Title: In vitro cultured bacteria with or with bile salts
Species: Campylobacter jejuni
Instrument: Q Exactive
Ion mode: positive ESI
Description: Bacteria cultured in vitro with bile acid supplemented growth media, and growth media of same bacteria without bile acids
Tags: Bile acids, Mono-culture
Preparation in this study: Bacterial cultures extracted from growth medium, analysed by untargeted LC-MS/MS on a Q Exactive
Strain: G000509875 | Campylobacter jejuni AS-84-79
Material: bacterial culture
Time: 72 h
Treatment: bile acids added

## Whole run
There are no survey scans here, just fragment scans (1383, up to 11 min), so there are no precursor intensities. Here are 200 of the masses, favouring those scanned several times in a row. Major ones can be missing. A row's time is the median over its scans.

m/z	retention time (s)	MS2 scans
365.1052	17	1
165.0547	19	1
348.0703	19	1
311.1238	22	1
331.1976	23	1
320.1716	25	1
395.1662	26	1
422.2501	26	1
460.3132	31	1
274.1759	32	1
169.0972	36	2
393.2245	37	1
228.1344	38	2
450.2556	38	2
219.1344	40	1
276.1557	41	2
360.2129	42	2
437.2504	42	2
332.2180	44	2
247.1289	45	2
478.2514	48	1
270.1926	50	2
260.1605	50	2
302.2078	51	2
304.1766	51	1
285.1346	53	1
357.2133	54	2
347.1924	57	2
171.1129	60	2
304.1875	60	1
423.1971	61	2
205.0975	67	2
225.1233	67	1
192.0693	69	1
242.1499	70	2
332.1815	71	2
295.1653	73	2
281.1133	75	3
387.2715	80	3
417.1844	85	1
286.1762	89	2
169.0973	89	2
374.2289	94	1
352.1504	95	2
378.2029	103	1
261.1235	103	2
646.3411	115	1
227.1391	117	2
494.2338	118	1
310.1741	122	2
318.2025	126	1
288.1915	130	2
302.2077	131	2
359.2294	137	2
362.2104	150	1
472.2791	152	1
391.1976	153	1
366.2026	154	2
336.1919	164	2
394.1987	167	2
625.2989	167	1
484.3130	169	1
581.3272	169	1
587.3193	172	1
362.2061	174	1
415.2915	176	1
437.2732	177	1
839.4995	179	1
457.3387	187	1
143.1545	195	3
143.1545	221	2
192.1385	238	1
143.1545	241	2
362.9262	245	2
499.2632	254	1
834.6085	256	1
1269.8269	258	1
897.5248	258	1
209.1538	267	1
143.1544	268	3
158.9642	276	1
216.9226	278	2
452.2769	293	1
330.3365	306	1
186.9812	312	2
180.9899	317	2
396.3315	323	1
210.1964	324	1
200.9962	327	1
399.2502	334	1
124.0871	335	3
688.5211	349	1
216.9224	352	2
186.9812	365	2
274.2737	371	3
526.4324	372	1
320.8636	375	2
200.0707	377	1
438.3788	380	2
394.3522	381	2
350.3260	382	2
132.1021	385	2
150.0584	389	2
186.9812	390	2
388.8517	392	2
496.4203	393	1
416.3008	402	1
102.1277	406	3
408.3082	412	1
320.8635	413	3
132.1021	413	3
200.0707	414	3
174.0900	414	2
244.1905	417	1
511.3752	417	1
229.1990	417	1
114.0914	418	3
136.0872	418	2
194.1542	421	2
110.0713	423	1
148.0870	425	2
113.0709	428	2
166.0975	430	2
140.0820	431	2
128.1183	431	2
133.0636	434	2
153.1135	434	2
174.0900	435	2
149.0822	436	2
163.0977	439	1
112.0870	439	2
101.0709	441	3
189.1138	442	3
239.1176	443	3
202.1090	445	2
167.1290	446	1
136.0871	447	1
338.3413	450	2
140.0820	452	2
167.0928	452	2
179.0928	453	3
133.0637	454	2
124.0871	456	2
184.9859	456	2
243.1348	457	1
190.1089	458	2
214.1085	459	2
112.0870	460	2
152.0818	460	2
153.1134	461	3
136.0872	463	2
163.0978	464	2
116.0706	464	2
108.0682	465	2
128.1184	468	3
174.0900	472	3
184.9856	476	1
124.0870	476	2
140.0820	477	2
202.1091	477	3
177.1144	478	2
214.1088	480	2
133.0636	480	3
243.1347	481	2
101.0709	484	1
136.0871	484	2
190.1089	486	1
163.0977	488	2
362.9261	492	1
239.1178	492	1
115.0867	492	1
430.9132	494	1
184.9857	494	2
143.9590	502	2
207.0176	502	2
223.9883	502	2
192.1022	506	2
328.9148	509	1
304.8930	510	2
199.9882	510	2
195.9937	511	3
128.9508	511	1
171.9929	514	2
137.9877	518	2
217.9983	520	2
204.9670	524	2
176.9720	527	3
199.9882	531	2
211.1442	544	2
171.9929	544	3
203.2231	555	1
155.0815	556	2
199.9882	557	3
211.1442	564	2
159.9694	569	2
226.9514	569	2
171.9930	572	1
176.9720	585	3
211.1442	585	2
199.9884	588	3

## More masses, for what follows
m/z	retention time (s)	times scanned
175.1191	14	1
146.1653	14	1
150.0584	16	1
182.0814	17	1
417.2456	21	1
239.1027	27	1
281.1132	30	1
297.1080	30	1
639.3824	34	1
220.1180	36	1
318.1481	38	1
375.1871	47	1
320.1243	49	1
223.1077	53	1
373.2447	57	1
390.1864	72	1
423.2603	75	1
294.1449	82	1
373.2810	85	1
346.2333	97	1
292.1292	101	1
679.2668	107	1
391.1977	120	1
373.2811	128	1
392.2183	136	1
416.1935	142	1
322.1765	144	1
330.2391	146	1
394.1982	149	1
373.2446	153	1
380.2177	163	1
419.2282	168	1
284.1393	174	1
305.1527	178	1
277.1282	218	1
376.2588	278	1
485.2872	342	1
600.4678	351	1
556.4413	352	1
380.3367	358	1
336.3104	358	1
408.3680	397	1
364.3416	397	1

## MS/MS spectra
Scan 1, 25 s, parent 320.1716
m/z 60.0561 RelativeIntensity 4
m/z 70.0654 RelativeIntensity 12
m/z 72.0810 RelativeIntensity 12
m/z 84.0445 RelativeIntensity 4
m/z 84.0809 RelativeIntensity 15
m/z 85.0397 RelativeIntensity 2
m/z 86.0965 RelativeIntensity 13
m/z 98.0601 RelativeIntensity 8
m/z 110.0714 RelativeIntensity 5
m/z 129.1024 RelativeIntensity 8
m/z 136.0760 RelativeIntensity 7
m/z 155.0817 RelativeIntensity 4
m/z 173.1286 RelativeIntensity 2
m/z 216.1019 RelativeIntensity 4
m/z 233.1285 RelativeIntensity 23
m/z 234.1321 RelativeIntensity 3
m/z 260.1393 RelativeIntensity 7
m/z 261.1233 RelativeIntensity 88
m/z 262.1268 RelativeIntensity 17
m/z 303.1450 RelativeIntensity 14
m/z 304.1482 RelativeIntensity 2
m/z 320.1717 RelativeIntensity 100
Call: Tentatively N=C(N)NCCCC1NC(=O)C(Cc2ccc(O)cc2)NC1=O or a related isomer (C15H21N5O3, [M+H]+).
Peaks:
- m/z 70.0654 C4H8N+
- m/z 72.0810 C4H10N+
- m/z 84.0445 C4H6NO+
- m/z 84.0809 C5H10N+
- m/z 86.0965 C5H12N+
- m/z 98.0601 C5H8NO+
- m/z 110.0714 C5H8N3+
- m/z 129.1024 C6H13N2O+
- m/z 136.0760 C8H10NO+
- m/z 155.0817 C7H11N2O2+
- m/z 216.1019 C13H14NO2+
- m/z 233.1285 C13H17N2O2+ (C2H5N3O lost)
- m/z 260.1393 C14H18N3O2+ (CH4N2O lost)
- m/z 261.1233 C14H17N2O3+ (CH5N3 lost)
- m/z 303.1450 C15H19N4O3+ (NH3 lost)
- m/z 320.1717 C15H22N5O3+ (precursor)

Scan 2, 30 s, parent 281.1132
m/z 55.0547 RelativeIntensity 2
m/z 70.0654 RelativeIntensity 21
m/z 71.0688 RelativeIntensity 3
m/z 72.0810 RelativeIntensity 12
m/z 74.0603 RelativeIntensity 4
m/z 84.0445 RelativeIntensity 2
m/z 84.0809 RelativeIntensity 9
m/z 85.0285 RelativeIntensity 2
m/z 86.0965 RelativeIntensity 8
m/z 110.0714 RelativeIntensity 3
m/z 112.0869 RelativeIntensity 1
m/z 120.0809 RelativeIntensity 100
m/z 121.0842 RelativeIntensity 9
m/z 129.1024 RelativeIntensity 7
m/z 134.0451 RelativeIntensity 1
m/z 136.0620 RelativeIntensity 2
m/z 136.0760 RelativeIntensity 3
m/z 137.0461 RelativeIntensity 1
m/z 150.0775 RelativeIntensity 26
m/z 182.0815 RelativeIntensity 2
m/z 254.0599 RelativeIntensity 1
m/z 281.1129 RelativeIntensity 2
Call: [M+H]+ of C13H16N2O5; probably H-phe-asp-oh, NC(Cc1ccccc1)C(=O)NC(CC(=O)O)C(=O)O or a near isomer. Class: Carboxylic acids and derivatives.
Peaks:
- m/z 70.0654 C4H8N+
- m/z 72.0810 C4H10N+
- m/z 84.0809 C5H10N+
- m/z 86.0965 C5H12N+
- m/z 120.0809 C8H10N+
- m/z 129.1024 C6H13N2O+
- m/z 281.1129 C13H17N2O5+ (precursor)

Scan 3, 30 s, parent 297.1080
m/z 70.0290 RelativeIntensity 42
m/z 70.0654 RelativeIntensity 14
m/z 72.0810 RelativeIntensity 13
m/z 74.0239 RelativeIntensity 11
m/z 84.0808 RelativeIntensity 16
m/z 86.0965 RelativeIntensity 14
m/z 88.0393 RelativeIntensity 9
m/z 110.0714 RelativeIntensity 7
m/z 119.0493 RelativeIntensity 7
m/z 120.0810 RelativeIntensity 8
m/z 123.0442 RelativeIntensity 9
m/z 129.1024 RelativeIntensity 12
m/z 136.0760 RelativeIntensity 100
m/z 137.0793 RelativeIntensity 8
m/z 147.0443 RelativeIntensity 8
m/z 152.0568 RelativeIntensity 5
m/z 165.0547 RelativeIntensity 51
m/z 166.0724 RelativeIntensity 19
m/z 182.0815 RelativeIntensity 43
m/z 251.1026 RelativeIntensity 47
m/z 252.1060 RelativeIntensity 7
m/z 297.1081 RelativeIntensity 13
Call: Tentatively NC(CC(=O)NC(Cc1ccc(O)cc1)C(=O)O)C(=O)O (C13H16N2O6, [M+H]+).
Structure candidates for C13H16N2O6 [M+H]+, most likely first:
- NC(CC(=O)NC(Cc1ccc(O)cc1)C(=O)O)C(=O)O (61%)
- Aspartyltyrosine, NC(CC(=O)O)C(=O)NC(Cc1ccc(O)cc1)C(=O)O (9%)
- something else (30%)
Peaks:
- m/z 70.0290 C3H4NO+
- m/z 70.0654 C4H8N+
- m/z 72.0810 C4H10N+
- m/z 74.0239 C2H4NO2+
- m/z 84.0808 C5H10N+
- m/z 86.0965 C5H12N+
- m/z 88.0393 C3H6NO2+
- m/z 119.0493 C8H7O+
- m/z 120.0810 C8H10N+
- m/z 123.0442 C7H7O2+
- m/z 129.1024 C6H13N2O+
- m/z 136.0760 C8H10NO+
- m/z 147.0443 C9H7O2+
- m/z 165.0547 C9H9O3+
- m/z 182.0815 C9H12NO3+
- m/z 251.1026 C12H15N2O4+ (CH2O2 lost)
- m/z 297.1081 C13H17N2O6+ (precursor)

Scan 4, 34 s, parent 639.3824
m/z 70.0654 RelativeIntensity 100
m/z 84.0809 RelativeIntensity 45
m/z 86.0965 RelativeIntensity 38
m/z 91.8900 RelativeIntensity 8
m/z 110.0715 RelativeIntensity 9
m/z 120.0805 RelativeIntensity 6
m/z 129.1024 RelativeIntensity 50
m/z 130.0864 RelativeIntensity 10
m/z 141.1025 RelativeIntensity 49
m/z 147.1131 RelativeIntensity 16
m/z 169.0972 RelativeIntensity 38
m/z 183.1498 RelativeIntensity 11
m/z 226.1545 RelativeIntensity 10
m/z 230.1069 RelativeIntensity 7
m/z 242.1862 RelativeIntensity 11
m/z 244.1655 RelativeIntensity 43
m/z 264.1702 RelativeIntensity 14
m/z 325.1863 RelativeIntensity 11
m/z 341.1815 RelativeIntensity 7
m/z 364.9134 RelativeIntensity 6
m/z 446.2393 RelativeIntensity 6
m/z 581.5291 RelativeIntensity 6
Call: Tentatively CC(C)CC(NC(=O)C1CCCN1C(=O)C(C)N)C(=O)NC(CC(N)=O)C(=O)N1CCCC1C(=O)NC(CCCCN)C(=O)O or a related isomer (C29H50N8O8, [M+H]+). Class: Peptidomimetics.
Structure candidates for C29H50N8O8 [M+H]+, most likely first:
- CC(C)CC(NC(=O)C1CCCN1C(=O)C(C)N)C(=O)NC(CC(N)=O)C(=O)N1CCCC1C(=O)NC(CCCCN)C(=O)O (35%)
- something else (65%)
Peaks:
- m/z 70.0654 C4H8N+
- m/z 84.0809 C5H10N+
- m/z 86.0965 C5H12N+
- m/z 110.0715 C5H8N3+
- m/z 120.0805 C8H10N+
- m/z 129.1024 C6H13N2O+
- m/z 130.0864 C6H12NO2+
- m/z 141.1025 C7H13N2O+
- m/z 147.1131 C6H15N2O2+
- m/z 169.0972 C8H13N2O2+
- m/z 183.1498 C10H19N2O+
- m/z 226.1545 C11H20N3O2+
- m/z 242.1862 C12H24N3O2+
- m/z 244.1655 C11H22N3O3+
- m/z 264.1702 C14H22N3O2+
- m/z 341.1815 C15H25N4O5+
- m/z 446.2393 C22H32N5O5+

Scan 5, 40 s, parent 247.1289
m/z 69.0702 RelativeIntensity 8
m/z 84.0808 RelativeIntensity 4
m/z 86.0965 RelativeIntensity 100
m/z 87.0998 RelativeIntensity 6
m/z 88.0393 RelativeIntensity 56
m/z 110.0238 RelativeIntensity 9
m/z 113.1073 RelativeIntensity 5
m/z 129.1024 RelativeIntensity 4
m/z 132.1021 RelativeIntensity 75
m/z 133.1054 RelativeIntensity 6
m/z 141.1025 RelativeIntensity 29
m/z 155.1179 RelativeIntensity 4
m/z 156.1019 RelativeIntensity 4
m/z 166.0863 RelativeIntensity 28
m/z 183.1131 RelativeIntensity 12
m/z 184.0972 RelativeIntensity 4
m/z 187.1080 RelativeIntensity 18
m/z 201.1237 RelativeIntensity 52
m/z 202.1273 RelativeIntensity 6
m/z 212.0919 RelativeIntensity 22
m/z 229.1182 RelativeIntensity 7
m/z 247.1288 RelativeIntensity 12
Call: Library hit: aspartylleucine; C10H18N2O5; [M+H]+; CC(C)CC(NC(=O)C(N)CC(=O)O)C(=O)O. Regioisomers cannot be ruled out by MS2. Compound class: Carboxylic acids and derivatives.
Peaks:
- m/z 69.0702 C5H9+
- m/z 84.0808 C5H10N+
- m/z 86.0965 C5H12N+
- m/z 88.0393 C3H6NO2+
- m/z 110.0238 C5H4NO2+
- m/z 113.1073 C6H13N2+
- m/z 129.1024 C6H13N2O+
- m/z 132.1021 C6H14NO2+
- m/z 141.1025 C7H13N2O+
- m/z 155.1179 C8H15N2O+ (C2H4O4 lost)
- m/z 156.1019 C8H14NO2+ (C2H5NO3 lost)
- m/z 166.0863 C9H12NO2+
- m/z 183.1131 C9H15N2O2+ (CH2O2 + H2O lost)
- m/z 184.0972 C9H14NO3+ (CH5NO2 lost)
- m/z 187.1080 C8H15N2O3+ (C2H4O2 lost)
- m/z 201.1237 C9H17N2O3+ (CH2O2 lost)
- m/z 212.0919 C10H14NO4+ (H2O + NH3 lost)
- m/z 229.1182 C10H17N2O4+ (H2O lost)
- m/z 247.1288 C10H19N2O5+ (precursor)

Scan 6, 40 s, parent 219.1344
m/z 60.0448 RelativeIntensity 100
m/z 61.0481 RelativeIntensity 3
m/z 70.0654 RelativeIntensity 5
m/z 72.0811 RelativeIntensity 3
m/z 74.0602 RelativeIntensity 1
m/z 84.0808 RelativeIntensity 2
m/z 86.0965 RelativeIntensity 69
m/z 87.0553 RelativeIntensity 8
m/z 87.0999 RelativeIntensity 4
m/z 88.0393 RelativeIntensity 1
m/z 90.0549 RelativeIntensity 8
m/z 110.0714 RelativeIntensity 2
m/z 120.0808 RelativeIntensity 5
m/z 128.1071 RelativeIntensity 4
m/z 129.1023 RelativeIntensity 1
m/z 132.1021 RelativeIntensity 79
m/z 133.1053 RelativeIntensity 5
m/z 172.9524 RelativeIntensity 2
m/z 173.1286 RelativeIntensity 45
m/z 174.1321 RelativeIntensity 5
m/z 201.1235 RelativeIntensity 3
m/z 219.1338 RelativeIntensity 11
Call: Neutral formula C9H18N2O4 ([M+H]+); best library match Serylleucine, SMILES CC(C)CC(NC(=O)C(N)CO)C(=O)O. A positional isomer or stereoisomer could give the same spectrum. Class: Carboxylic acids and derivatives.
Peaks:
- m/z 60.0448 C2H6NO+
- m/z 70.0654 C4H8N+
- m/z 72.0811 C4H10N+
- m/z 86.0965 C5H12N+
- m/z 87.0553 C3H7N2O+
- m/z 90.0549 C3H8NO2+
- m/z 128.1071 C7H14NO+ (C2H5NO3 lost)
- m/z 132.1021 C6H14NO2+ (C3H5NO2 lost)
- m/z 173.1286 C8H17N2O2+ (CH2O2 lost)
- m/z 201.1235 C9H17N2O3+ (H2O lost)
- m/z 219.1338 C9H19N2O4+ (precursor)

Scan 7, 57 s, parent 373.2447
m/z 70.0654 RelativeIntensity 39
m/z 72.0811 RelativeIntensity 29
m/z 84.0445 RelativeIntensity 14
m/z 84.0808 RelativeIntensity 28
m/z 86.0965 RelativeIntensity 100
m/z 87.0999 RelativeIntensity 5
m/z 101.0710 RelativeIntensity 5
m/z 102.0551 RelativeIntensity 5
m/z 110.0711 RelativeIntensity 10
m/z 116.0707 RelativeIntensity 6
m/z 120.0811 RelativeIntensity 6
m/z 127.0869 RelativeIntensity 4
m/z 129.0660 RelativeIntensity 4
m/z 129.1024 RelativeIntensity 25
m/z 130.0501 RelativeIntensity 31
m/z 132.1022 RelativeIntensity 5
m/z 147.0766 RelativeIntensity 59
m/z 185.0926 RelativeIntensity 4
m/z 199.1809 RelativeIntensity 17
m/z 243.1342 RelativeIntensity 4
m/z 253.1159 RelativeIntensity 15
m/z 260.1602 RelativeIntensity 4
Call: Tentatively Ile-Ile-Gln, CCC(C)C(N)C(=O)NC(C(=O)NC(CCC(N)=O)C(=O)O)C(C)CC or a related isomer (C17H32N4O5, [M+H]+).
Structure candidates for C17H32N4O5 [M+H]+, most likely first:
- Ile-Ile-Gln, CCC(C)C(N)C(=O)NC(C(=O)NC(CCC(N)=O)C(=O)O)C(C)CC (16%)
- Ile-Leu-Gln, CCC(C)C(N)C(=O)NC(CC(C)C)C(=O)NC(CCC(N)=O)C(=O)O (5%)
- Leu-Ile-Gln, CCC(C)C(NC(=O)C(N)CC(C)C)C(=O)NC(CCC(N)=O)C(=O)O (4%)
- Leu-Leu-Gln, CC(C)CC(N)C(=O)NC(CC(C)C)C(=O)NC(CCC(N)=O)C(=O)O (4%)
- something else (71%)
Peaks:
- m/z 70.0654 C4H8N+
- m/z 72.0811 C4H10N+
- m/z 84.0445 C4H6NO+
- m/z 84.0808 C5H10N+
- m/z 86.0965 C5H12N+
- m/z 101.0710 C4H9N2O+
- m/z 102.0551 C4H8NO2+
- m/z 110.0711 C5H8N3+
- m/z 116.0707 C5H10NO2+
- m/z 120.0811 C8H10N+
- m/z 127.0869 C6H11N2O+
- m/z 129.1024 C6H13N2O+
- m/z 130.0501 C5H8NO3+
- m/z 132.1022 C6H14NO2+
- m/z 147.0766 C5H11N2O3+
- m/z 199.1809 C11H23N2O+
- m/z 260.1602 C11H22N3O4+

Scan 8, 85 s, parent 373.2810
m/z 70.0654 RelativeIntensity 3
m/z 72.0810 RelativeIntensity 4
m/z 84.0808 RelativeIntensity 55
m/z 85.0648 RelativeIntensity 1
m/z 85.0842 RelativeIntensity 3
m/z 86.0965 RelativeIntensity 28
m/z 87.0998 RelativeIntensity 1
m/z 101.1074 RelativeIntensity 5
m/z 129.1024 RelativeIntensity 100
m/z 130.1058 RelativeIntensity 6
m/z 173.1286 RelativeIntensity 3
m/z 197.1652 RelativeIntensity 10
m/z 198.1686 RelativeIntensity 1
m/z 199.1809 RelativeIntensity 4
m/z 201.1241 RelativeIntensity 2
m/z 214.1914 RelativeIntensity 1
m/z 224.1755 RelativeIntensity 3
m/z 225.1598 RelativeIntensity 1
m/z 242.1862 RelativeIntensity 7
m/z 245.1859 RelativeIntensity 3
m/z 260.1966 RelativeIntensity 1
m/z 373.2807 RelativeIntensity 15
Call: Tentatively Leu-Lys-Leu, CC(C)CC(N)C(=O)NC(CCCCN)C(=O)NC(CC(C)C)C(=O)O or a related isomer (C18H36N4O4, [M+H]+). Class: Polypeptides.
Peaks:
- m/z 84.0808 C5H10N+
- m/z 86.0965 C5H12N+
- m/z 101.1074 C5H13N2+
- m/z 129.1024 C6H13N2O+
- m/z 197.1652 C11H21N2O+
- m/z 199.1809 C11H23N2O+
- m/z 242.1862 C12H24N3O2+
- m/z 373.2807 C18H37N4O4+ (precursor)

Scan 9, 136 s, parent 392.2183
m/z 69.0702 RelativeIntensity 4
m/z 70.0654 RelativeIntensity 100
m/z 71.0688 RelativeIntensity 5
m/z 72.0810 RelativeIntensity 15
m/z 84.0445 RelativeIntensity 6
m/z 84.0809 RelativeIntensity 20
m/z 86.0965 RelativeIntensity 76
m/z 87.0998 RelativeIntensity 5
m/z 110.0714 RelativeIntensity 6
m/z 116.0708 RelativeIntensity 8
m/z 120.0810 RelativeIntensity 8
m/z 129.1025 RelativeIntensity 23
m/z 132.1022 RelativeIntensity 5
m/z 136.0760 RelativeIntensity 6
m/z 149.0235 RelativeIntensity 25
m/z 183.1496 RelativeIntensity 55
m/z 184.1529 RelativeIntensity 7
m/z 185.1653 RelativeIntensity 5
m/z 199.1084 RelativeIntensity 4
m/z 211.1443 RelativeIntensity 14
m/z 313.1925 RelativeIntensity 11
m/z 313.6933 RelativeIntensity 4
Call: Tentatively Ile-Tyr-Pro, CCC(C)C(N)C(=O)NC(Cc1ccc(O)cc1)C(=O)N1CCCC1C(=O)O or a related isomer (C20H29N3O5, [M+H]+). Class: Carboxylic acids and derivatives.
Structure candidates for C20H29N3O5 [M+H]+, most likely first:
- Ile-Tyr-Pro, CCC(C)C(N)C(=O)NC(Cc1ccc(O)cc1)C(=O)N1CCCC1C(=O)O (11%)
- Leu-Tyr-Pro, CC(C)CC(N)C(=O)NC(Cc1ccc(O)cc1)C(=O)N1CCCC1C(=O)O (9%)
- something else (80%)
Peaks:
- m/z 70.0654 C4H8N+
- m/z 72.0810 C4H10N+
- m/z 84.0445 C4H6NO+
- m/z 84.0809 C5H10N+
- m/z 86.0965 C5H12N+
- m/z 110.0714 C5H8N3+
- m/z 116.0708 C5H10NO2+
- m/z 120.0810 C8H10N+
- m/z 129.1025 C6H13N2O+
- m/z 132.1022 C6H14NO2+
- m/z 136.0760 C8H10NO+
- m/z 149.0235 C8H5O3+
- m/z 183.1496 C10H19N2O+
- m/z 185.1653 C10H21N2O+
- m/z 199.1084 C9H15N2O3+
- m/z 211.1443 C11H19N2O2+
- m/z 313.1925 C19H25N2O2+ (CH5NO3 lost)

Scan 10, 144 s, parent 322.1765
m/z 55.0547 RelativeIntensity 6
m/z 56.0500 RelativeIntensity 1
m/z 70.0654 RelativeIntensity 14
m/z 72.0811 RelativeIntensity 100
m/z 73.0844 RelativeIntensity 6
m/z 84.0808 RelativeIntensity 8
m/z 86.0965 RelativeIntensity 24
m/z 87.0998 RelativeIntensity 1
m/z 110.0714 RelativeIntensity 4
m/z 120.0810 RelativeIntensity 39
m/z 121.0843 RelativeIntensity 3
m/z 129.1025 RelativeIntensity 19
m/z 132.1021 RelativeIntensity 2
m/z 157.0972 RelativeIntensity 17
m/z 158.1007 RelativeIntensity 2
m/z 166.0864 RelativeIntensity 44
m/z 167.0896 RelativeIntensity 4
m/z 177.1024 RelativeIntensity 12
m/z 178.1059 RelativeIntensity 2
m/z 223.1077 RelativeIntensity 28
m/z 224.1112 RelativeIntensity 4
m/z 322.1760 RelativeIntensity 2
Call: Tentatively Val-Gly-Phe, CC(C)C(N)C(=O)NCC(=O)NC(Cc1ccccc1)C(=O)O or a related isomer (C16H23N3O4, [M+H]+). Class: Polypeptides.
Peaks:
- m/z 55.0547 C4H7+
- m/z 70.0654 C4H8N+
- m/z 72.0811 C4H10N+
- m/z 84.0808 C5H10N+
- m/z 86.0965 C5H12N+
- m/z 120.0810 C8H10N+
- m/z 129.1025 C6H13N2O+
- m/z 157.0972 C7H13N2O2+
- m/z 166.0864 C9H12NO2+
- m/z 177.1024 C10H13N2O+
- m/z 223.1077 C11H15N2O3+ (C5H9NO lost)
- m/z 322.1760 C16H24N3O4+ (precursor)

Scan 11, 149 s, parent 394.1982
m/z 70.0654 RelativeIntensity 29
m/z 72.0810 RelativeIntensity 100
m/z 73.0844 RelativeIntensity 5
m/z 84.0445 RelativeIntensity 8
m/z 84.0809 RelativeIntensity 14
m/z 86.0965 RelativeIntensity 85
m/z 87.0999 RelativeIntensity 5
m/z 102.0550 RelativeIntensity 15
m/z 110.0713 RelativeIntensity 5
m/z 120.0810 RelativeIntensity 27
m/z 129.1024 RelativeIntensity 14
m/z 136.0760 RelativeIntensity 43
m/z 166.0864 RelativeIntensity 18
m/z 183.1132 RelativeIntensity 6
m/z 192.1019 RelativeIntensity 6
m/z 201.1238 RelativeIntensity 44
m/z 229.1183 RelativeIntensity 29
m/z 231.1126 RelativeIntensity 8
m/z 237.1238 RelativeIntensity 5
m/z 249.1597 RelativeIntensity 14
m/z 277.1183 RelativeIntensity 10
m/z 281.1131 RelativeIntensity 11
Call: [M+H]+ of C19H27N3O6. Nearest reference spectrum Glu-Val-Phe, CC(C)C(NC(=O)C(N)CCC(=O)O)C(=O)NC(Cc1ccccc1)C(=O)O; the fit is partial, so an isomer is as likely. Compound class: Polypeptides.
Peaks:
- m/z 70.0654 C4H8N+
- m/z 72.0810 C4H10N+
- m/z 84.0445 C4H6NO+
- m/z 84.0809 C5H10N+
- m/z 86.0965 C5H12N+
- m/z 102.0550 C4H8NO2+
- m/z 110.0713 C5H8N3+
- m/z 120.0810 C8H10N+
- m/z 129.1024 C6H13N2O+
- m/z 136.0760 C8H10NO+
- m/z 166.0864 C9H12NO2+
- m/z 183.1132 C9H15N2O2+
- m/z 201.1238 C9H17N2O3+
- m/z 229.1183 C10H17N2O4+

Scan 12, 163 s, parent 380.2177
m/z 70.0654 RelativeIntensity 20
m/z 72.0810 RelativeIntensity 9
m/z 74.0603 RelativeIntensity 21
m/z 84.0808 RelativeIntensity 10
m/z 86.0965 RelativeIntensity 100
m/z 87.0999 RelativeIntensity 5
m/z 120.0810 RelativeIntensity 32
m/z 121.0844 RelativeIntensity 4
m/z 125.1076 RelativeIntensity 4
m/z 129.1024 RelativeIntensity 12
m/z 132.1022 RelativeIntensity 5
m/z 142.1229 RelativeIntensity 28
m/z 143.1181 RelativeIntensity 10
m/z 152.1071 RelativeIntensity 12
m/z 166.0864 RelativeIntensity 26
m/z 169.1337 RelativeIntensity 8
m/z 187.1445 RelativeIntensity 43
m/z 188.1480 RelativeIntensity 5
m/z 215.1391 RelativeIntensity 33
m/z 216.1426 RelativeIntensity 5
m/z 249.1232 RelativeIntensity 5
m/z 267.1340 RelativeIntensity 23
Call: Tentatively Ile-Thr-Phe, CCC(C)C(N)C(=O)NC(C(=O)NC(Cc1ccccc1)C(=O)O)C(C)O or a related isomer (C19H29N3O5, [M+H]+). Class: Polypeptides.
Peaks:
- m/z 70.0654 C4H8N+
- m/z 72.0810 C4H10N+
- m/z 74.0603 C3H8NO+
- m/z 84.0808 C5H10N+
- m/z 86.0965 C5H12N+
- m/z 120.0810 C8H10N+
- m/z 125.1076 C7H13N2+
- m/z 129.1024 C6H13N2O+
- m/z 132.1022 C6H14NO2+
- m/z 142.1229 C8H16NO+
- m/z 143.1181 C7H15N2O+
- m/z 152.1071 C9H14NO+
- m/z 166.0864 C9H12NO2+
- m/z 169.1337 C9H17N2O+
- m/z 187.1445 C9H19N2O2+
- m/z 215.1391 C10H19N2O3+
- m/z 249.1232 C13H17N2O3+
- m/z 267.1340 C13H19N2O4+

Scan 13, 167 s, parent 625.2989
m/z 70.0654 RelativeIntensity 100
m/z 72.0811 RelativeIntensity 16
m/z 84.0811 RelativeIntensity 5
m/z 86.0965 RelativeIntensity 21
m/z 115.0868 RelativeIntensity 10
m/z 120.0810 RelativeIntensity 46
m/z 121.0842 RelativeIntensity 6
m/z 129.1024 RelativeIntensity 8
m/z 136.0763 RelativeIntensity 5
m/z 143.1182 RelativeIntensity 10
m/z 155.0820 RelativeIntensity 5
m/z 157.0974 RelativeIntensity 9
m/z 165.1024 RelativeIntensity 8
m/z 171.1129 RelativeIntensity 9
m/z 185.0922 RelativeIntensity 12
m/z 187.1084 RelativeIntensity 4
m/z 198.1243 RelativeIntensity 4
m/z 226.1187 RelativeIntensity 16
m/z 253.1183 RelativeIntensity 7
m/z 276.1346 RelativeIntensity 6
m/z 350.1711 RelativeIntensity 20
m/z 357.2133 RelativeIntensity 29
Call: Tentatively NC(=O)CCC(NC(=O)C(N)Cc1ccccc1)C(=O)N1CCCC1C(=O)NC(CO)C(=O)NC(Cc1ccccc1)C(=O)O or a related isomer (C31H40N6O8, [M+H]+). Class: Carboxylic acids and derivatives.
Peaks:
- m/z 70.0654 C4H8N+
- m/z 72.0811 C4H10N+
- m/z 84.0811 C5H10N+
- m/z 86.0965 C5H12N+
- m/z 115.0868 C5H11N2O+
- m/z 120.0810 C8H10N+
- m/z 129.1024 C6H13N2O+
- m/z 136.0763 C8H10NO+
- m/z 143.1182 C7H15N2O+
- m/z 155.0820 C7H11N2O2+
- m/z 157.0974 C7H13N2O2+
- m/z 165.1024 C9H13N2O+
- m/z 171.1129 C8H15N2O2+
- m/z 185.0922 C8H13N2O3+
- m/z 187.1084 C8H15N2O3+
- m/z 198.1243 C9H16N3O2+
- m/z 226.1187 C10H16N3O3+
- m/z 253.1183 C12H17N2O4+
- m/z 276.1346 C14H18N3O3+
- m/z 350.1711 C17H24N3O5+
- m/z 357.2133 C16H29N4O5+

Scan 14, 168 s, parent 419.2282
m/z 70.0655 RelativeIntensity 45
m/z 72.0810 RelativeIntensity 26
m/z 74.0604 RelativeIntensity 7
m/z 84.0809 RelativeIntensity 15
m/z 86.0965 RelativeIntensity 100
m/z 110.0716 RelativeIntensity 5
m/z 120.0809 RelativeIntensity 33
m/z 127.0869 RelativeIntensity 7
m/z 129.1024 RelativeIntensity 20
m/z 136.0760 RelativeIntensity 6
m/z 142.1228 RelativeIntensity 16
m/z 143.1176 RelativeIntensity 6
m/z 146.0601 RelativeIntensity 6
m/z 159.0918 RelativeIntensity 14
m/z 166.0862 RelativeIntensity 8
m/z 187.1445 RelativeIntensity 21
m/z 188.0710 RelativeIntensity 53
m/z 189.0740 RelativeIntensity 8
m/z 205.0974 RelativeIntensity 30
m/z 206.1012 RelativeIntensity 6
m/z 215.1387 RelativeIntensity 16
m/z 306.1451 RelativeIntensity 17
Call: Tentatively CCC(C)C(N)C(=O)NC(C(=O)NC(Cc1c[nH]c2ccccc12)C(=O)O)C(C)O or a related isomer (C21H30N4O5, [M+H]+). Class: Polypeptides.
Structure candidates for C21H30N4O5 [M+H]+, most likely first:
- CCC(C)C(N)C(=O)NC(C(=O)NC(Cc1c[nH]c2ccccc12)C(=O)O)C(C)O (34%)
- CCC(C)C(NC(=O)C(N)C(C)O)C(=O)NC(Cc1c[nH]c2ccccc12)C(=O)O (3%)
- something else (63%)
Peaks:
- m/z 70.0655 C4H8N+
- m/z 72.0810 C4H10N+
- m/z 74.0604 C3H8NO+
- m/z 84.0809 C5H10N+
- m/z 86.0965 C5H12N+
- m/z 110.0716 C5H8N3+
- m/z 120.0809 C8H10N+
- m/z 127.0869 C6H11N2O+
- m/z 129.1024 C6H13N2O+
- m/z 136.0760 C8H10NO+
- m/z 142.1228 C8H16NO+
- m/z 143.1176 C7H15N2O+
- m/z 146.0601 C9H8NO+
- m/z 159.0918 C10H11N2+
- m/z 166.0862 C9H12NO2+
- m/z 187.1445 C9H19N2O2+
- m/z 188.0710 C11H10NO2+
- m/z 205.0974 C11H13N2O2+
- m/z 215.1387 C10H19N2O3+
- m/z 306.1451 C15H20N3O4+

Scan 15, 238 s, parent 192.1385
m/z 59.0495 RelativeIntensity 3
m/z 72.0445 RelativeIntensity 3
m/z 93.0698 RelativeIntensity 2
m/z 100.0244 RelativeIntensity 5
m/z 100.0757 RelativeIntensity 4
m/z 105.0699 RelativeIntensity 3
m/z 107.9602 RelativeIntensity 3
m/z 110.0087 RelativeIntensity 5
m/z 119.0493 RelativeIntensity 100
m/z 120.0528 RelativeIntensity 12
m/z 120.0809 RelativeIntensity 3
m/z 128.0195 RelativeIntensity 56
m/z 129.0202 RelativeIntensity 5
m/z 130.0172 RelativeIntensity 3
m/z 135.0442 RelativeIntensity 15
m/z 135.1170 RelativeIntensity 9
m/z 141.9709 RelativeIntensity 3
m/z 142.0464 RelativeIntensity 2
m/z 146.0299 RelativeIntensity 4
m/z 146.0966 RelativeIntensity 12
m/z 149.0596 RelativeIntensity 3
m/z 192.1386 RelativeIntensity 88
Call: [M+H]+ of C12H17NO, probably DEET, CCN(CC)C(=O)c1cccc(C)c1. Class: Benzene and substituted derivatives.
Structure candidates for C12H17NO [M+H]+, most likely first:
- DEET, CCN(CC)C(=O)c1cccc(C)c1 (88%)
- N,N-diethyl-4-methylbenzamide, CCN(CC)C(=O)c1ccc(C)cc1 (4%)
- something else (8%)
Peaks:
- m/z 100.0757 C5H10NO+ (piece *C(=O)N(CC)CC)
- m/z 119.0493 C8H7O+ (piece *C(=O)c1cccc(C)c1)
- m/z 135.1170 C10H15+ (C2H3NO lost)
- m/z 146.0966 C10H12N+ (C2H6O lost)
- m/z 192.1386 C12H18NO+ (precursor)

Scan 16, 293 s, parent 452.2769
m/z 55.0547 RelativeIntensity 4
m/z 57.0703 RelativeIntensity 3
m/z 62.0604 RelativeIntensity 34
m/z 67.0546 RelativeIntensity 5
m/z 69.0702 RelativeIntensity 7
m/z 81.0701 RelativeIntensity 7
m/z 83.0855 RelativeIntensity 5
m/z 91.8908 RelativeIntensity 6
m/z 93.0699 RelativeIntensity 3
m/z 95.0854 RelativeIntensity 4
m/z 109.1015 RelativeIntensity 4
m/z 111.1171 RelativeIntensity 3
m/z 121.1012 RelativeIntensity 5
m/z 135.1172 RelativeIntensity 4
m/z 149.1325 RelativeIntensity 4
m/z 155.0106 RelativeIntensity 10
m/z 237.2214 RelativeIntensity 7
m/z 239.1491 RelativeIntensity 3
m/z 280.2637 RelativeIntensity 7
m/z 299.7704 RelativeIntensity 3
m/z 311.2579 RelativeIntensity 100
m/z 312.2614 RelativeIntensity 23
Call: Fragments are those of a lysophosphatidylethanolamine. Mass fits LPE 16:1, C21H42NO7P, as [M+H]+. The chain is known only by its carbons and double bonds.
Peaks:
- m/z 62.0604 C2H8NO+
- m/z 67.0546 C5H7+
- m/z 69.0702 C5H9+
- m/z 81.0701 C6H9+
- m/z 83.0855 C6H11+
- m/z 95.0854 C7H11+
- m/z 121.1012 C9H13+
- m/z 135.1172 C10H15+
- m/z 149.1325 C11H17+
- m/z 155.0106 C3H8O5P+
- m/z 237.2214 C16H29O+
- m/z 280.2637 C18H34NO+
- m/z 311.2579 C19H35O3+

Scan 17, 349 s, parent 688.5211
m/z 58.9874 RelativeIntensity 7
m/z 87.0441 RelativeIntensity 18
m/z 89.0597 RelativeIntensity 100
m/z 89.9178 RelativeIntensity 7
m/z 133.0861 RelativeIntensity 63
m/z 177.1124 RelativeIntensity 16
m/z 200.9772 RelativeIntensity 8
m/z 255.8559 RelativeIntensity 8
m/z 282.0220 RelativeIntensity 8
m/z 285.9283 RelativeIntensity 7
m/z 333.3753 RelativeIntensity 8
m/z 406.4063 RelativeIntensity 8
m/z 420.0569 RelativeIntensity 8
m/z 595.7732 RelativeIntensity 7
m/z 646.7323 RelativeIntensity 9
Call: Tentatively CCCCCCCCCCCCOCCOCCOCCOCCOCCOCCOCCOCCOCCOCCOCCO or a related isomer (C34H70O12, [M+NH4]+). Class: Organooxygen compounds.
Peaks:
- m/z 87.0441 C4H7O2+
- m/z 89.0597 C4H9O2+
- m/z 133.0861 C6H13O3+
- m/z 177.1124 C8H17O4+

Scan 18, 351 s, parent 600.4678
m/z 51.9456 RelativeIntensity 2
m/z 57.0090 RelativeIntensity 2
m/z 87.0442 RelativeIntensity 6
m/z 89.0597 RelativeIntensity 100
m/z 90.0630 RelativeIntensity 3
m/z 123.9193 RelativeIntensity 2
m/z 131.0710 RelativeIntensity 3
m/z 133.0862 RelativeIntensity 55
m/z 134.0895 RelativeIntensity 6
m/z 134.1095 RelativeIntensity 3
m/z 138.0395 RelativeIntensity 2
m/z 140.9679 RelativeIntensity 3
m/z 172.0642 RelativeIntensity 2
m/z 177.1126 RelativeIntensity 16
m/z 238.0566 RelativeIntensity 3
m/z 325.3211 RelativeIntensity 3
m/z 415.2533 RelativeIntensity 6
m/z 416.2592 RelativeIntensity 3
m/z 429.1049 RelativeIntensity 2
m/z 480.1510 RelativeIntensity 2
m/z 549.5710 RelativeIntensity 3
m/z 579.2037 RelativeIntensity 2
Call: [M+NH4]+ of C30H62O10; probably Polidocanol, CCCCCCCCCCCCOCCOCCOCCOCCOCCOCCOCCOCCOCCO or a near isomer. Class: Organooxygen compounds.
Peaks:
- m/z 87.0442 C4H7O2+
- m/z 89.0597 C4H9O2+
- m/z 133.0862 C6H13O3+
- m/z 177.1126 C8H17O4+
- m/z 415.2533 C18H39O10+

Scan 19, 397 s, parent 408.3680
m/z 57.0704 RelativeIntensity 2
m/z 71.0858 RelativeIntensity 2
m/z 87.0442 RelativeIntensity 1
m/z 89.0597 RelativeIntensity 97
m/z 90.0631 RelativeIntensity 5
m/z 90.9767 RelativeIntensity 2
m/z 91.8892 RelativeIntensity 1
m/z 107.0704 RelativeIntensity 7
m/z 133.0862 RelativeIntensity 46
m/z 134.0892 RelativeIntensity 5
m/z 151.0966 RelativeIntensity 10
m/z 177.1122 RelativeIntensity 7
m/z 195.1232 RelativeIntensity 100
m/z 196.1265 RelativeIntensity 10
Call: Tentatively 2-[2-[2-(2-tetradecoxyethoxy)ethoxy]ethoxy]ethanol, CCCCCCCCCCCCCCOCCOCCOCCOCCO or a related isomer (C22H46O5, [M+NH4]+). Class: Organooxygen compounds.
Peaks:
- m/z 107.0704 C4H11O3+
- m/z 151.0966 C6H15O4+
- m/z 195.1232 C8H19O5+

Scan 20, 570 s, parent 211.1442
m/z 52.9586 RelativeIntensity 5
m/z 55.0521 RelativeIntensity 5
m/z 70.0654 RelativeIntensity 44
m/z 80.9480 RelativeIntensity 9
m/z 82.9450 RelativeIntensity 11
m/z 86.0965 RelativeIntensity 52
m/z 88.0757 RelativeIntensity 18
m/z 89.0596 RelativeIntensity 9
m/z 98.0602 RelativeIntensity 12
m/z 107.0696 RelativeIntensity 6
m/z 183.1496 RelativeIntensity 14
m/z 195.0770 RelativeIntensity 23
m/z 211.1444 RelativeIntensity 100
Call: Tentatively Cyclo(proline-leucine), CC(C)CC1NC(=O)C2CCCN2C1=O or a related isomer (C11H18N2O2, [M+H]+). Class: Carboxylic acids and derivatives.
Peaks:
- m/z 70.0654 C4H8N+
- m/z 86.0965 C5H12N+
- m/z 88.0757 C4H10NO+
- m/z 98.0602 C5H8NO+
- m/z 183.1496 C10H19N2O+ (CO lost)
- m/z 211.1444 C11H19N2O2+ (precursor)

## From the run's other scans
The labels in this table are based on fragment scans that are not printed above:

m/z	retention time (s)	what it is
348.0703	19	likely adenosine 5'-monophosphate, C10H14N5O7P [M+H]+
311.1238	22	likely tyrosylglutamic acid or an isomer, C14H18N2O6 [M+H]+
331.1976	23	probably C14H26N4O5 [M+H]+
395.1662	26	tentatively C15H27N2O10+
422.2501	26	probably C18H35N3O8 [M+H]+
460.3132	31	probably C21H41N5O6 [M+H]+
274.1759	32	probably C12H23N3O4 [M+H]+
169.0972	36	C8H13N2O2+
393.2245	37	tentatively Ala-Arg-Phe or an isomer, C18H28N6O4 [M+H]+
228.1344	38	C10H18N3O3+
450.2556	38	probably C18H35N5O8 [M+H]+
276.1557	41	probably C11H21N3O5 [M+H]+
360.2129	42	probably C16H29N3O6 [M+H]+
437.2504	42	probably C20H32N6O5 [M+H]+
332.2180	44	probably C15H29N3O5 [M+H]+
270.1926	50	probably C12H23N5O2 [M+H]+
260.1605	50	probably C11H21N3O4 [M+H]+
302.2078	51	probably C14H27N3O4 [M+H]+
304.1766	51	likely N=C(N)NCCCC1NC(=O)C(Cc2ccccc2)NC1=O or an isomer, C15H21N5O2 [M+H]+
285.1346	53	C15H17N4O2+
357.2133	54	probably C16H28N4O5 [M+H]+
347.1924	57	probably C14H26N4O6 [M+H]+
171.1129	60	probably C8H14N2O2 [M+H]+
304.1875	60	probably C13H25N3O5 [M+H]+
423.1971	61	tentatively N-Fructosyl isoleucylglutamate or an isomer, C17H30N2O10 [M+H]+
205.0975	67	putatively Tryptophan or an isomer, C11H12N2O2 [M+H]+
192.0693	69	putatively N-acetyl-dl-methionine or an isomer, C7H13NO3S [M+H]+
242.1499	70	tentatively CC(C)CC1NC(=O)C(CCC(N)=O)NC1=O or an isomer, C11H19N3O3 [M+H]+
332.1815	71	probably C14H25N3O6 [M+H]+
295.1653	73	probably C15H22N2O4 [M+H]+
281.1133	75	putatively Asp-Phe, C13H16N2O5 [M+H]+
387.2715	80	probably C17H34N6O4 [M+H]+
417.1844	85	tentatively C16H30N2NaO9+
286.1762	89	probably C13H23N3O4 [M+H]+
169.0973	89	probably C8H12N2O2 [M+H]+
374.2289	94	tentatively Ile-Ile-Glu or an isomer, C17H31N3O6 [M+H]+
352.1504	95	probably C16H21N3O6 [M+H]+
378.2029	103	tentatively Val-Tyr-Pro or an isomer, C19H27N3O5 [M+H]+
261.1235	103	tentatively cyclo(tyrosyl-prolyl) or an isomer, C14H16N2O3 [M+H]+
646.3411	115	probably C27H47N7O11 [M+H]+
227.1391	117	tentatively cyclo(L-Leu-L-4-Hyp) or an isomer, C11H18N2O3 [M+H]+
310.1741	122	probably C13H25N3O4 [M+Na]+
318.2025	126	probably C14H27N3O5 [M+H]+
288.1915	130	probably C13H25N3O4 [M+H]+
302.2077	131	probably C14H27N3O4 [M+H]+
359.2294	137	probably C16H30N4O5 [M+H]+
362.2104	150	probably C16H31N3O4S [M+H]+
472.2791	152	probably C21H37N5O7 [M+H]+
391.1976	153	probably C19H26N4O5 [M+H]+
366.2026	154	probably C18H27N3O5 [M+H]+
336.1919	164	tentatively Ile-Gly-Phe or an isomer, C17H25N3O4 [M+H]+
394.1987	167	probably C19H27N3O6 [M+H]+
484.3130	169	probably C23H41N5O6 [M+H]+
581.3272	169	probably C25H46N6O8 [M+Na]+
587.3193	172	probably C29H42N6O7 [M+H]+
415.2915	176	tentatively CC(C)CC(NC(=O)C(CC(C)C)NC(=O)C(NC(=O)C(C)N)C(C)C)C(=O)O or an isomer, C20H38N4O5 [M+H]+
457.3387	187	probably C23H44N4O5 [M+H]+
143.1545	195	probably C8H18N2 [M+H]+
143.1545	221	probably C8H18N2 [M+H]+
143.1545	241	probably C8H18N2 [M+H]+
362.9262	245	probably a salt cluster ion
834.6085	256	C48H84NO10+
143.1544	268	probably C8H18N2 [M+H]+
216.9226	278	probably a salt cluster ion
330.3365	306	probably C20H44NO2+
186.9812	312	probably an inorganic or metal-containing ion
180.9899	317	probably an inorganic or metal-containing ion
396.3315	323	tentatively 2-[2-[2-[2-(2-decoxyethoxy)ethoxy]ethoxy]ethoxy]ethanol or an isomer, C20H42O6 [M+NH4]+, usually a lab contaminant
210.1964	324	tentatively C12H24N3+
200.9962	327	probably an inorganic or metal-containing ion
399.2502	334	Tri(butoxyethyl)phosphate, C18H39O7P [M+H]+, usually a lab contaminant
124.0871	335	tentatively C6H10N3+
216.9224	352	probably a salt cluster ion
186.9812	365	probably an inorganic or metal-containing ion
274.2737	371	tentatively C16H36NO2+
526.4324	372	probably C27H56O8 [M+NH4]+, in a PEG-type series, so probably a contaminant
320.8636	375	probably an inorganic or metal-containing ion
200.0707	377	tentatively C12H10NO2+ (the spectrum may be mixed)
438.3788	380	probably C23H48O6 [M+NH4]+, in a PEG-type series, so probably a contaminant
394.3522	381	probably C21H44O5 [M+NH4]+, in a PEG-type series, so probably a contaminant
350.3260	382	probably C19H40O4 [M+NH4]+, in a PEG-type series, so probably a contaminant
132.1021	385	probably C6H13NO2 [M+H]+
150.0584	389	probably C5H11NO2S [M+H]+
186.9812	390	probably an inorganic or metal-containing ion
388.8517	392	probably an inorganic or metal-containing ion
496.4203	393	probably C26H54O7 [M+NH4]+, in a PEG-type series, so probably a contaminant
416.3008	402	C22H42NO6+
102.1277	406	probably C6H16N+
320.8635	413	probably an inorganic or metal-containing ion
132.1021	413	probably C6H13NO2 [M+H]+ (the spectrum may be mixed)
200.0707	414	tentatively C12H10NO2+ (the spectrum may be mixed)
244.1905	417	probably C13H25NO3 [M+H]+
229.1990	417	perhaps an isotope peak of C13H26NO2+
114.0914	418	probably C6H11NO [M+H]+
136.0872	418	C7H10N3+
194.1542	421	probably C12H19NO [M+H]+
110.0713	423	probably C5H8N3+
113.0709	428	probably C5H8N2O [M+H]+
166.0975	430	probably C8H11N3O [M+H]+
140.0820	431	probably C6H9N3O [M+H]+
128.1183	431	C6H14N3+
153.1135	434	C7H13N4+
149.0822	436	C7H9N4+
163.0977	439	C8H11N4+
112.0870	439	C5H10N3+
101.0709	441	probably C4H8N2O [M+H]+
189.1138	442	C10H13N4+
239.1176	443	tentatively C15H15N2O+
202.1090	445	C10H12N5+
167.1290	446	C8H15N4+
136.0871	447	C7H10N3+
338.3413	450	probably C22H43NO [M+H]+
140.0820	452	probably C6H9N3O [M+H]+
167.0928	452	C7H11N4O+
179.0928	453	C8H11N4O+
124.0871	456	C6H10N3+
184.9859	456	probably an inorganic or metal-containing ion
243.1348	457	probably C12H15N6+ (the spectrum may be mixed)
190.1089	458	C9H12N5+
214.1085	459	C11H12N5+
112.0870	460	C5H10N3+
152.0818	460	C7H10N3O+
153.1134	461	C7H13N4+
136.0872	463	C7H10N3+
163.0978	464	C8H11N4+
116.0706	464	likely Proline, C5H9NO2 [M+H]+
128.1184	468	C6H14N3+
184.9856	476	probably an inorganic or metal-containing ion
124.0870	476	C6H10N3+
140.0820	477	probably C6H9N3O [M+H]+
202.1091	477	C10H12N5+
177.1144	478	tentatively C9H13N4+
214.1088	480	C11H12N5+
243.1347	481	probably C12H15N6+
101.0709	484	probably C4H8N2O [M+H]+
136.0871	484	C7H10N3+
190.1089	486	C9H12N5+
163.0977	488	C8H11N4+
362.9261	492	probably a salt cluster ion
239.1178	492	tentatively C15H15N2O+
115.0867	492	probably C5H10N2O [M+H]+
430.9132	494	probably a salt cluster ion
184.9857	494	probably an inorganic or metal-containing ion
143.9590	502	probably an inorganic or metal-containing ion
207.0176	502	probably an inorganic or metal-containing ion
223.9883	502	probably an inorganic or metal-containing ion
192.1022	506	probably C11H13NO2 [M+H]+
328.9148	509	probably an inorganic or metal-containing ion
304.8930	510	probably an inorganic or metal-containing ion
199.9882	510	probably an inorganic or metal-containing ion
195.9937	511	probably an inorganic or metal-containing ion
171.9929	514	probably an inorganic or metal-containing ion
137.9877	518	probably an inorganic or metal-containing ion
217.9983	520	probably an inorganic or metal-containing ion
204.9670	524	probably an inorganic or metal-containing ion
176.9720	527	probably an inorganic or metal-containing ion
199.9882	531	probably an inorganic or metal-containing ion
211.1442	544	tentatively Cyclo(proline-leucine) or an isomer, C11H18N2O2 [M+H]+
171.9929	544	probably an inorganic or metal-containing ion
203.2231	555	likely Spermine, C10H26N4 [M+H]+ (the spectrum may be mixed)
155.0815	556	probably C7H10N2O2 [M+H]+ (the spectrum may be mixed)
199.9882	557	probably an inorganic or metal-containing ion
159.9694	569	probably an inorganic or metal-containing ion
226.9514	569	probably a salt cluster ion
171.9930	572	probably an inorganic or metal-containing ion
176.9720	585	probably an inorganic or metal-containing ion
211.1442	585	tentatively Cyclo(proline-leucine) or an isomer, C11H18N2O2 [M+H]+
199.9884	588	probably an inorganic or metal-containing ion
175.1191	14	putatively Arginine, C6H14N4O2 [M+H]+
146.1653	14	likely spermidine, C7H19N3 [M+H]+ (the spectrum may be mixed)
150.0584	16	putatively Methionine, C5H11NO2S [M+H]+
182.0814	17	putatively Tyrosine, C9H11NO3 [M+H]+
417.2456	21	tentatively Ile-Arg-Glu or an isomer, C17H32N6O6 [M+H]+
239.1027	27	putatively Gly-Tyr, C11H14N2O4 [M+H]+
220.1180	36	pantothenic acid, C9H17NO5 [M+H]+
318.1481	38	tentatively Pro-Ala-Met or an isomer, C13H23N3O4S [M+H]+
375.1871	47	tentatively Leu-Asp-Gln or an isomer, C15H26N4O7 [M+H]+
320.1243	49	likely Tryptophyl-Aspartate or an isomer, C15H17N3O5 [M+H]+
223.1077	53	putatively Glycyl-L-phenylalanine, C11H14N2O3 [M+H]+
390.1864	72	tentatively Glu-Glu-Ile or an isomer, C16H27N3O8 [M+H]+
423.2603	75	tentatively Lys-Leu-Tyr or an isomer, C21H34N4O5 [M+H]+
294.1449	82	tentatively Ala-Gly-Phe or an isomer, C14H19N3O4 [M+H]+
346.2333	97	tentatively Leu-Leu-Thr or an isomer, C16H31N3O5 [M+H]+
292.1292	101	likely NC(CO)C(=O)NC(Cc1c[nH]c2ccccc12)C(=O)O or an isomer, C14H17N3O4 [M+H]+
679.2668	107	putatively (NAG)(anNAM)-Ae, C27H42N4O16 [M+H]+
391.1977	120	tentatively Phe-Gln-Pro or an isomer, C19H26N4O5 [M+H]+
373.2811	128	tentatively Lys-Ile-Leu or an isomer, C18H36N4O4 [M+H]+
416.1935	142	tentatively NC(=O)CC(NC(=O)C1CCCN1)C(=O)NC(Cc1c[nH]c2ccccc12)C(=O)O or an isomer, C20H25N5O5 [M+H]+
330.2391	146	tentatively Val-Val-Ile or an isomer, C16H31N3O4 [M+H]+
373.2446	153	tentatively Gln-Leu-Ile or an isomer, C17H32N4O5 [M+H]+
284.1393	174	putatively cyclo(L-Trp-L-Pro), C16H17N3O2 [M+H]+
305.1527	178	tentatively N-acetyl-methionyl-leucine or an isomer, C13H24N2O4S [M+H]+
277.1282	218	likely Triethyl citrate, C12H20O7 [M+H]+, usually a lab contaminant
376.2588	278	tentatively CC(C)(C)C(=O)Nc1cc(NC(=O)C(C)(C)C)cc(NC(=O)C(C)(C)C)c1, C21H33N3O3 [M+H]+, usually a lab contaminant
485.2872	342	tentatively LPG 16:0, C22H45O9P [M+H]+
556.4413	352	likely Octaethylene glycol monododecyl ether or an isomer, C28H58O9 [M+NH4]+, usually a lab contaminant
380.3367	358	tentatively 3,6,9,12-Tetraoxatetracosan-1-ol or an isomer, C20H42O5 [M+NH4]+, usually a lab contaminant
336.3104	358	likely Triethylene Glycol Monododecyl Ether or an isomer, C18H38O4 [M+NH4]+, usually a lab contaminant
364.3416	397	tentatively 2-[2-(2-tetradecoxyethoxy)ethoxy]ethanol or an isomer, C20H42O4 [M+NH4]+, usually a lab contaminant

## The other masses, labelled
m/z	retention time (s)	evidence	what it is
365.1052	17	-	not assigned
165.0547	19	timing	probably [M+H-NH3]+ of the molecule that gives 182.0814 (putatively Tyrosine)
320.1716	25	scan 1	tentatively N=C(N)NCCCC1NC(=O)C(Cc2ccc(O)cc2)NC1=O or an isomer, C15H21N5O3 [M+H]+
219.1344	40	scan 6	putatively Serylleucine or an isomer, C9H18N2O4 [M+H]+
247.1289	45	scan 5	putatively aspartylleucine or an isomer, C10H18N2O5 [M+H]+
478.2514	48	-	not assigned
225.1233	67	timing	probably [M+H-NH3]+ of the molecule that gives 242.1499 (tentatively CC(C)CC1NC(=O)C(CCC(N)=O)NC1=O or an isomer)
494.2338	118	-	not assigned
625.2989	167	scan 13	tentatively NC(=O)CCC(NC(=O)C(N)Cc1ccccc1)C(=O)N1CCCC1C(=O)NC(CO)C(=O)NC(Cc1ccccc1)C(=O)O or an isomer, C31H40N6O8 [M+H]+
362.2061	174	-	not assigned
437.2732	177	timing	probably [M+Na]+ of the molecule that gives 415.2915 (C20H38N4O5)
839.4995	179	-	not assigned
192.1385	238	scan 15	likely DEET, C12H17NO [M+H]+
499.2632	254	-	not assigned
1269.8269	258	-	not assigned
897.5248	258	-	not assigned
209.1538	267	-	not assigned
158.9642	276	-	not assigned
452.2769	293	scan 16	LPE 16:1, C21H42NO7P [M+H]+
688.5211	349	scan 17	tentatively CCCCCCCCCCCCOCCOCCOCCOCCOCCOCCOCCOCCOCCOCCOCCO or an isomer, C34H70O12 [M+NH4]+, usually a lab contaminant
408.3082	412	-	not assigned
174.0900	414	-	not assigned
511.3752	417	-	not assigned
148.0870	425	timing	probably [M+H-H2O]+ of the molecule that gives 166.0975 (C8H11N3O)
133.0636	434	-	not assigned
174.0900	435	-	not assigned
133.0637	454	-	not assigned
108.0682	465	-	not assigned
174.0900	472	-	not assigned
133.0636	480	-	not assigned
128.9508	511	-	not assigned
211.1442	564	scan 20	tentatively Cyclo(proline-leucine) or an isomer, C11H18N2O2 [M+H]+
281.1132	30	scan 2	likely H-phe-asp-oh or an isomer, C13H16N2O5 [M+H]+
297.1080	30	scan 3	tentatively NC(CC(=O)NC(Cc1ccc(O)cc1)C(=O)O)C(=O)O, C13H16N2O6 [M+H]+
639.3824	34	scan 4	tentatively CC(C)CC(NC(=O)C1CCCN1C(=O)C(C)N)C(=O)NC(CC(N)=O)C(=O)N1CCCC1C(=O)NC(CCCCN)C(=O)O or an isomer, C29H50N8O8 [M+H]+
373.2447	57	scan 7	tentatively Ile-Ile-Gln or an isomer, C17H32N4O5 [M+H]+
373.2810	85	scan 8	tentatively Leu-Lys-Leu or an isomer, C18H36N4O4 [M+H]+
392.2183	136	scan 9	tentatively Ile-Tyr-Pro or an isomer, C20H29N3O5 [M+H]+
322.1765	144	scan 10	tentatively Val-Gly-Phe or an isomer, C16H23N3O4 [M+H]+
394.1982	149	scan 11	tentatively Glu-Val-Phe or an isomer, C19H27N3O6 [M+H]+
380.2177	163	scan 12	tentatively Ile-Thr-Phe or an isomer, C19H29N3O5 [M+H]+
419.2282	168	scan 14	tentatively CCC(C)C(N)C(=O)NC(C(=O)NC(Cc1c[nH]c2ccccc12)C(=O)O)C(C)O or an isomer, C21H30N4O5 [M+H]+
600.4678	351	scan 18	likely Polidocanol or an isomer, C30H62O10 [M+NH4]+, usually a lab contaminant
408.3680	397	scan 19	tentatively 2-[2-[2-(2-tetradecoxyethoxy)ethoxy]ethoxy]ethanol or an isomer, C22H46O5 [M+NH4]+, usually a lab contaminant

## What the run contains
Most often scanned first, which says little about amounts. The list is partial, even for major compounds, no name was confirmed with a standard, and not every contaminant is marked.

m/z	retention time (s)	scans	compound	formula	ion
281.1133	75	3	putatively Asp-Phe	C13H16N2O5	[M+H]+
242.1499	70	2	tentatively CC(C)CC1NC(=O)C(CCC(N)=O)NC1=O or an isomer	C11H19N3O3	[M+H]+
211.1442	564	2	tentatively Cyclo(proline-leucine) or an isomer	C11H18N2O2	[M+H]+
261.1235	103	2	tentatively cyclo(tyrosyl-prolyl) or an isomer	C14H16N2O3	[M+H]+
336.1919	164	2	tentatively Ile-Gly-Phe or an isomer	C17H25N3O4	[M+H]+
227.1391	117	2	tentatively cyclo(L-Leu-L-4-Hyp) or an isomer	C11H18N2O3	[M+H]+
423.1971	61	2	tentatively N-Fructosyl isoleucylglutamate or an isomer	C17H30N2O10	[M+H]+
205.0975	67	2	putatively Tryptophan or an isomer	C11H12N2O2	[M+H]+
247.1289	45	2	putatively aspartylleucine or an isomer	C10H18N2O5	[M+H]+
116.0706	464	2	likely Proline	C5H9NO2	[M+H]+
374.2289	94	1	tentatively Ile-Ile-Glu or an isomer	C17H31N3O6	[M+H]+
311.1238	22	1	likely tyrosylglutamic acid or an isomer	C14H18N2O6	[M+H]+
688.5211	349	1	tentatively CCCCCCCCCCCCOCCOCCOCCOCCOCCOCCOCCOCCOCCOCCOCCO or an isomer, usually a lab contaminant	C34H70O12	[M+NH4]+
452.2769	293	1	LPE 16:1	C21H42NO7P	[M+H]+
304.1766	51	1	likely N=C(N)NCCCC1NC(=O)C(Cc2ccccc2)NC1=O or an isomer	C15H21N5O2	[M+H]+
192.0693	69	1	putatively N-acetyl-dl-methionine or an isomer	C7H13NO3S	[M+H]+
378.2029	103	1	tentatively Val-Tyr-Pro or an isomer	C19H27N3O5	[M+H]+
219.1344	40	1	putatively Serylleucine or an isomer	C9H18N2O4	[M+H]+
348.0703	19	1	likely adenosine 5'-monophosphate	C10H14N5O7P	[M+H]+
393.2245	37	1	tentatively Ala-Arg-Phe or an isomer	C18H28N6O4	[M+H]+
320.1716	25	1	tentatively N=C(N)NCCCC1NC(=O)C(Cc2ccc(O)cc2)NC1=O or an isomer	C15H21N5O3	[M+H]+
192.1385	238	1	likely DEET	C12H17NO	[M+H]+
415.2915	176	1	tentatively CC(C)CC(NC(=O)C(CC(C)C)NC(=O)C(NC(=O)C(C)N)C(C)C)C(=O)O or an isomer	C20H38N4O5	[M+H]+
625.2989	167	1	tentatively NC(=O)CCC(NC(=O)C(N)Cc1ccccc1)C(=O)N1CCCC1C(=O)NC(CO)C(=O)NC(Cc1ccccc1)C(=O)O or an isomer	C31H40N6O8	[M+H]+
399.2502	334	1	Tri(butoxyethyl)phosphate, usually a lab contaminant	C18H39O7P	[M+H]+
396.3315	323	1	tentatively 2-[2-[2-[2-(2-decoxyethoxy)ethoxy]ethoxy]ethoxy]ethanol or an isomer, usually a lab contaminant	C20H42O6	[M+NH4]+
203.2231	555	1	likely Spermine (the spectrum may be mixed)	C10H26N4	[M+H]+
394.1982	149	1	tentatively Glu-Val-Phe or an isomer	C19H27N3O6	[M+H]+
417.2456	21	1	tentatively Ile-Arg-Glu or an isomer	C17H32N6O6	[M+H]+
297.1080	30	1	tentatively NC(CC(=O)NC(Cc1ccc(O)cc1)C(=O)O)C(=O)O	C13H16N2O6	[M+H]+
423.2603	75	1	tentatively Lys-Leu-Tyr or an isomer	C21H34N4O5	[M+H]+
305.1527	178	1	tentatively N-acetyl-methionyl-leucine or an isomer	C13H24N2O4S	[M+H]+
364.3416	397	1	tentatively 2-[2-(2-tetradecoxyethoxy)ethoxy]ethanol or an isomer, usually a lab contaminant	C20H42O4	[M+NH4]+
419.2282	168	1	tentatively CCC(C)C(N)C(=O)NC(C(=O)NC(Cc1c[nH]c2ccccc12)C(=O)O)C(C)O or an isomer	C21H30N4O5	[M+H]+
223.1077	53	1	putatively Glycyl-L-phenylalanine	C11H14N2O3	[M+H]+
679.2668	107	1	putatively (NAG)(anNAM)-Ae	C27H42N4O16	[M+H]+
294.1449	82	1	tentatively Ala-Gly-Phe or an isomer	C14H19N3O4	[M+H]+
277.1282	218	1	likely Triethyl citrate, usually a lab contaminant	C12H20O7	[M+H]+
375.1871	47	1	tentatively Leu-Asp-Gln or an isomer	C15H26N4O7	[M+H]+
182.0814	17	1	putatively Tyrosine	C9H11NO3	[M+H]+
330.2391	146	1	tentatively Val-Val-Ile or an isomer	C16H31N3O4	[M+H]+
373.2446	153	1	tentatively Gln-Leu-Ile or an isomer	C17H32N4O5	[M+H]+
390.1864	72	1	tentatively Glu-Glu-Ile or an isomer	C16H27N3O8	[M+H]+
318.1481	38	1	tentatively Pro-Ala-Met or an isomer	C13H23N3O4S	[M+H]+
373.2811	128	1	tentatively Lys-Ile-Leu or an isomer	C18H36N4O4	[M+H]+
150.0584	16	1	putatively Methionine	C5H11NO2S	[M+H]+
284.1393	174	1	putatively cyclo(L-Trp-L-Pro)	C16H17N3O2	[M+H]+
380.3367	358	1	tentatively 3,6,9,12-Tetraoxatetracosan-1-ol or an isomer, usually a lab contaminant	C20H42O5	[M+NH4]+
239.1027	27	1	putatively Gly-Tyr	C11H14N2O4	[M+H]+
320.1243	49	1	likely Tryptophyl-Aspartate or an isomer	C15H17N3O5	[M+H]+
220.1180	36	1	pantothenic acid	C9H17NO5	[M+H]+
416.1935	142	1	tentatively NC(=O)CC(NC(=O)C1CCCN1)C(=O)NC(Cc1c[nH]c2ccccc12)C(=O)O or an isomer	C20H25N5O5	[M+H]+
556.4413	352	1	likely Octaethylene glycol monododecyl ether or an isomer, usually a lab contaminant	C28H58O9	[M+NH4]+
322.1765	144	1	tentatively Val-Gly-Phe or an isomer	C16H23N3O4	[M+H]+
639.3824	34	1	tentatively CC(C)CC(NC(=O)C1CCCN1C(=O)C(C)N)C(=O)NC(CC(N)=O)C(=O)N1CCCC1C(=O)NC(CCCCN)C(=O)O or an isomer	C29H50N8O8	[M+H]+
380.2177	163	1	tentatively Ile-Thr-Phe or an isomer	C19H29N3O5	[M+H]+
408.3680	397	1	tentatively 2-[2-[2-(2-tetradecoxyethoxy)ethoxy]ethoxy]ethanol or an isomer, usually a lab contaminant	C22H46O5	[M+NH4]+
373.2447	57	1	tentatively Ile-Ile-Gln or an isomer	C17H32N4O5	[M+H]+
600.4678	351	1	likely Polidocanol or an isomer, usually a lab contaminant	C30H62O10	[M+NH4]+
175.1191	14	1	putatively Arginine	C6H14N4O2	[M+H]+
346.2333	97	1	tentatively Leu-Leu-Thr or an isomer	C16H31N3O5	[M+H]+
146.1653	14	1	likely spermidine (the spectrum may be mixed)	C7H19N3	[M+H]+
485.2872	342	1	tentatively LPG 16:0	C22H45O9P	[M+H]+
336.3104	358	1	likely Triethylene Glycol Monododecyl Ether or an isomer, usually a lab contaminant	C18H38O4	[M+NH4]+
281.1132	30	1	likely H-phe-asp-oh or an isomer	C13H16N2O5	[M+H]+
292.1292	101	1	likely NC(CO)C(=O)NC(Cc1c[nH]c2ccccc12)C(=O)O or an isomer	C14H17N3O4	[M+H]+
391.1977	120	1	tentatively Phe-Gln-Pro or an isomer	C19H26N4O5	[M+H]+
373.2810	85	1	tentatively Leu-Lys-Leu or an isomer	C18H36N4O4	[M+H]+
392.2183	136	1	tentatively Ile-Tyr-Pro or an isomer	C20H29N3O5	[M+H]+
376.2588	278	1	tentatively CC(C)(C)C(=O)Nc1cc(NC(=O)C(C)(C)C)cc(NC(=O)C(C)(C)C)c1, usually a lab contaminant	C21H33N3O3	[M+H]+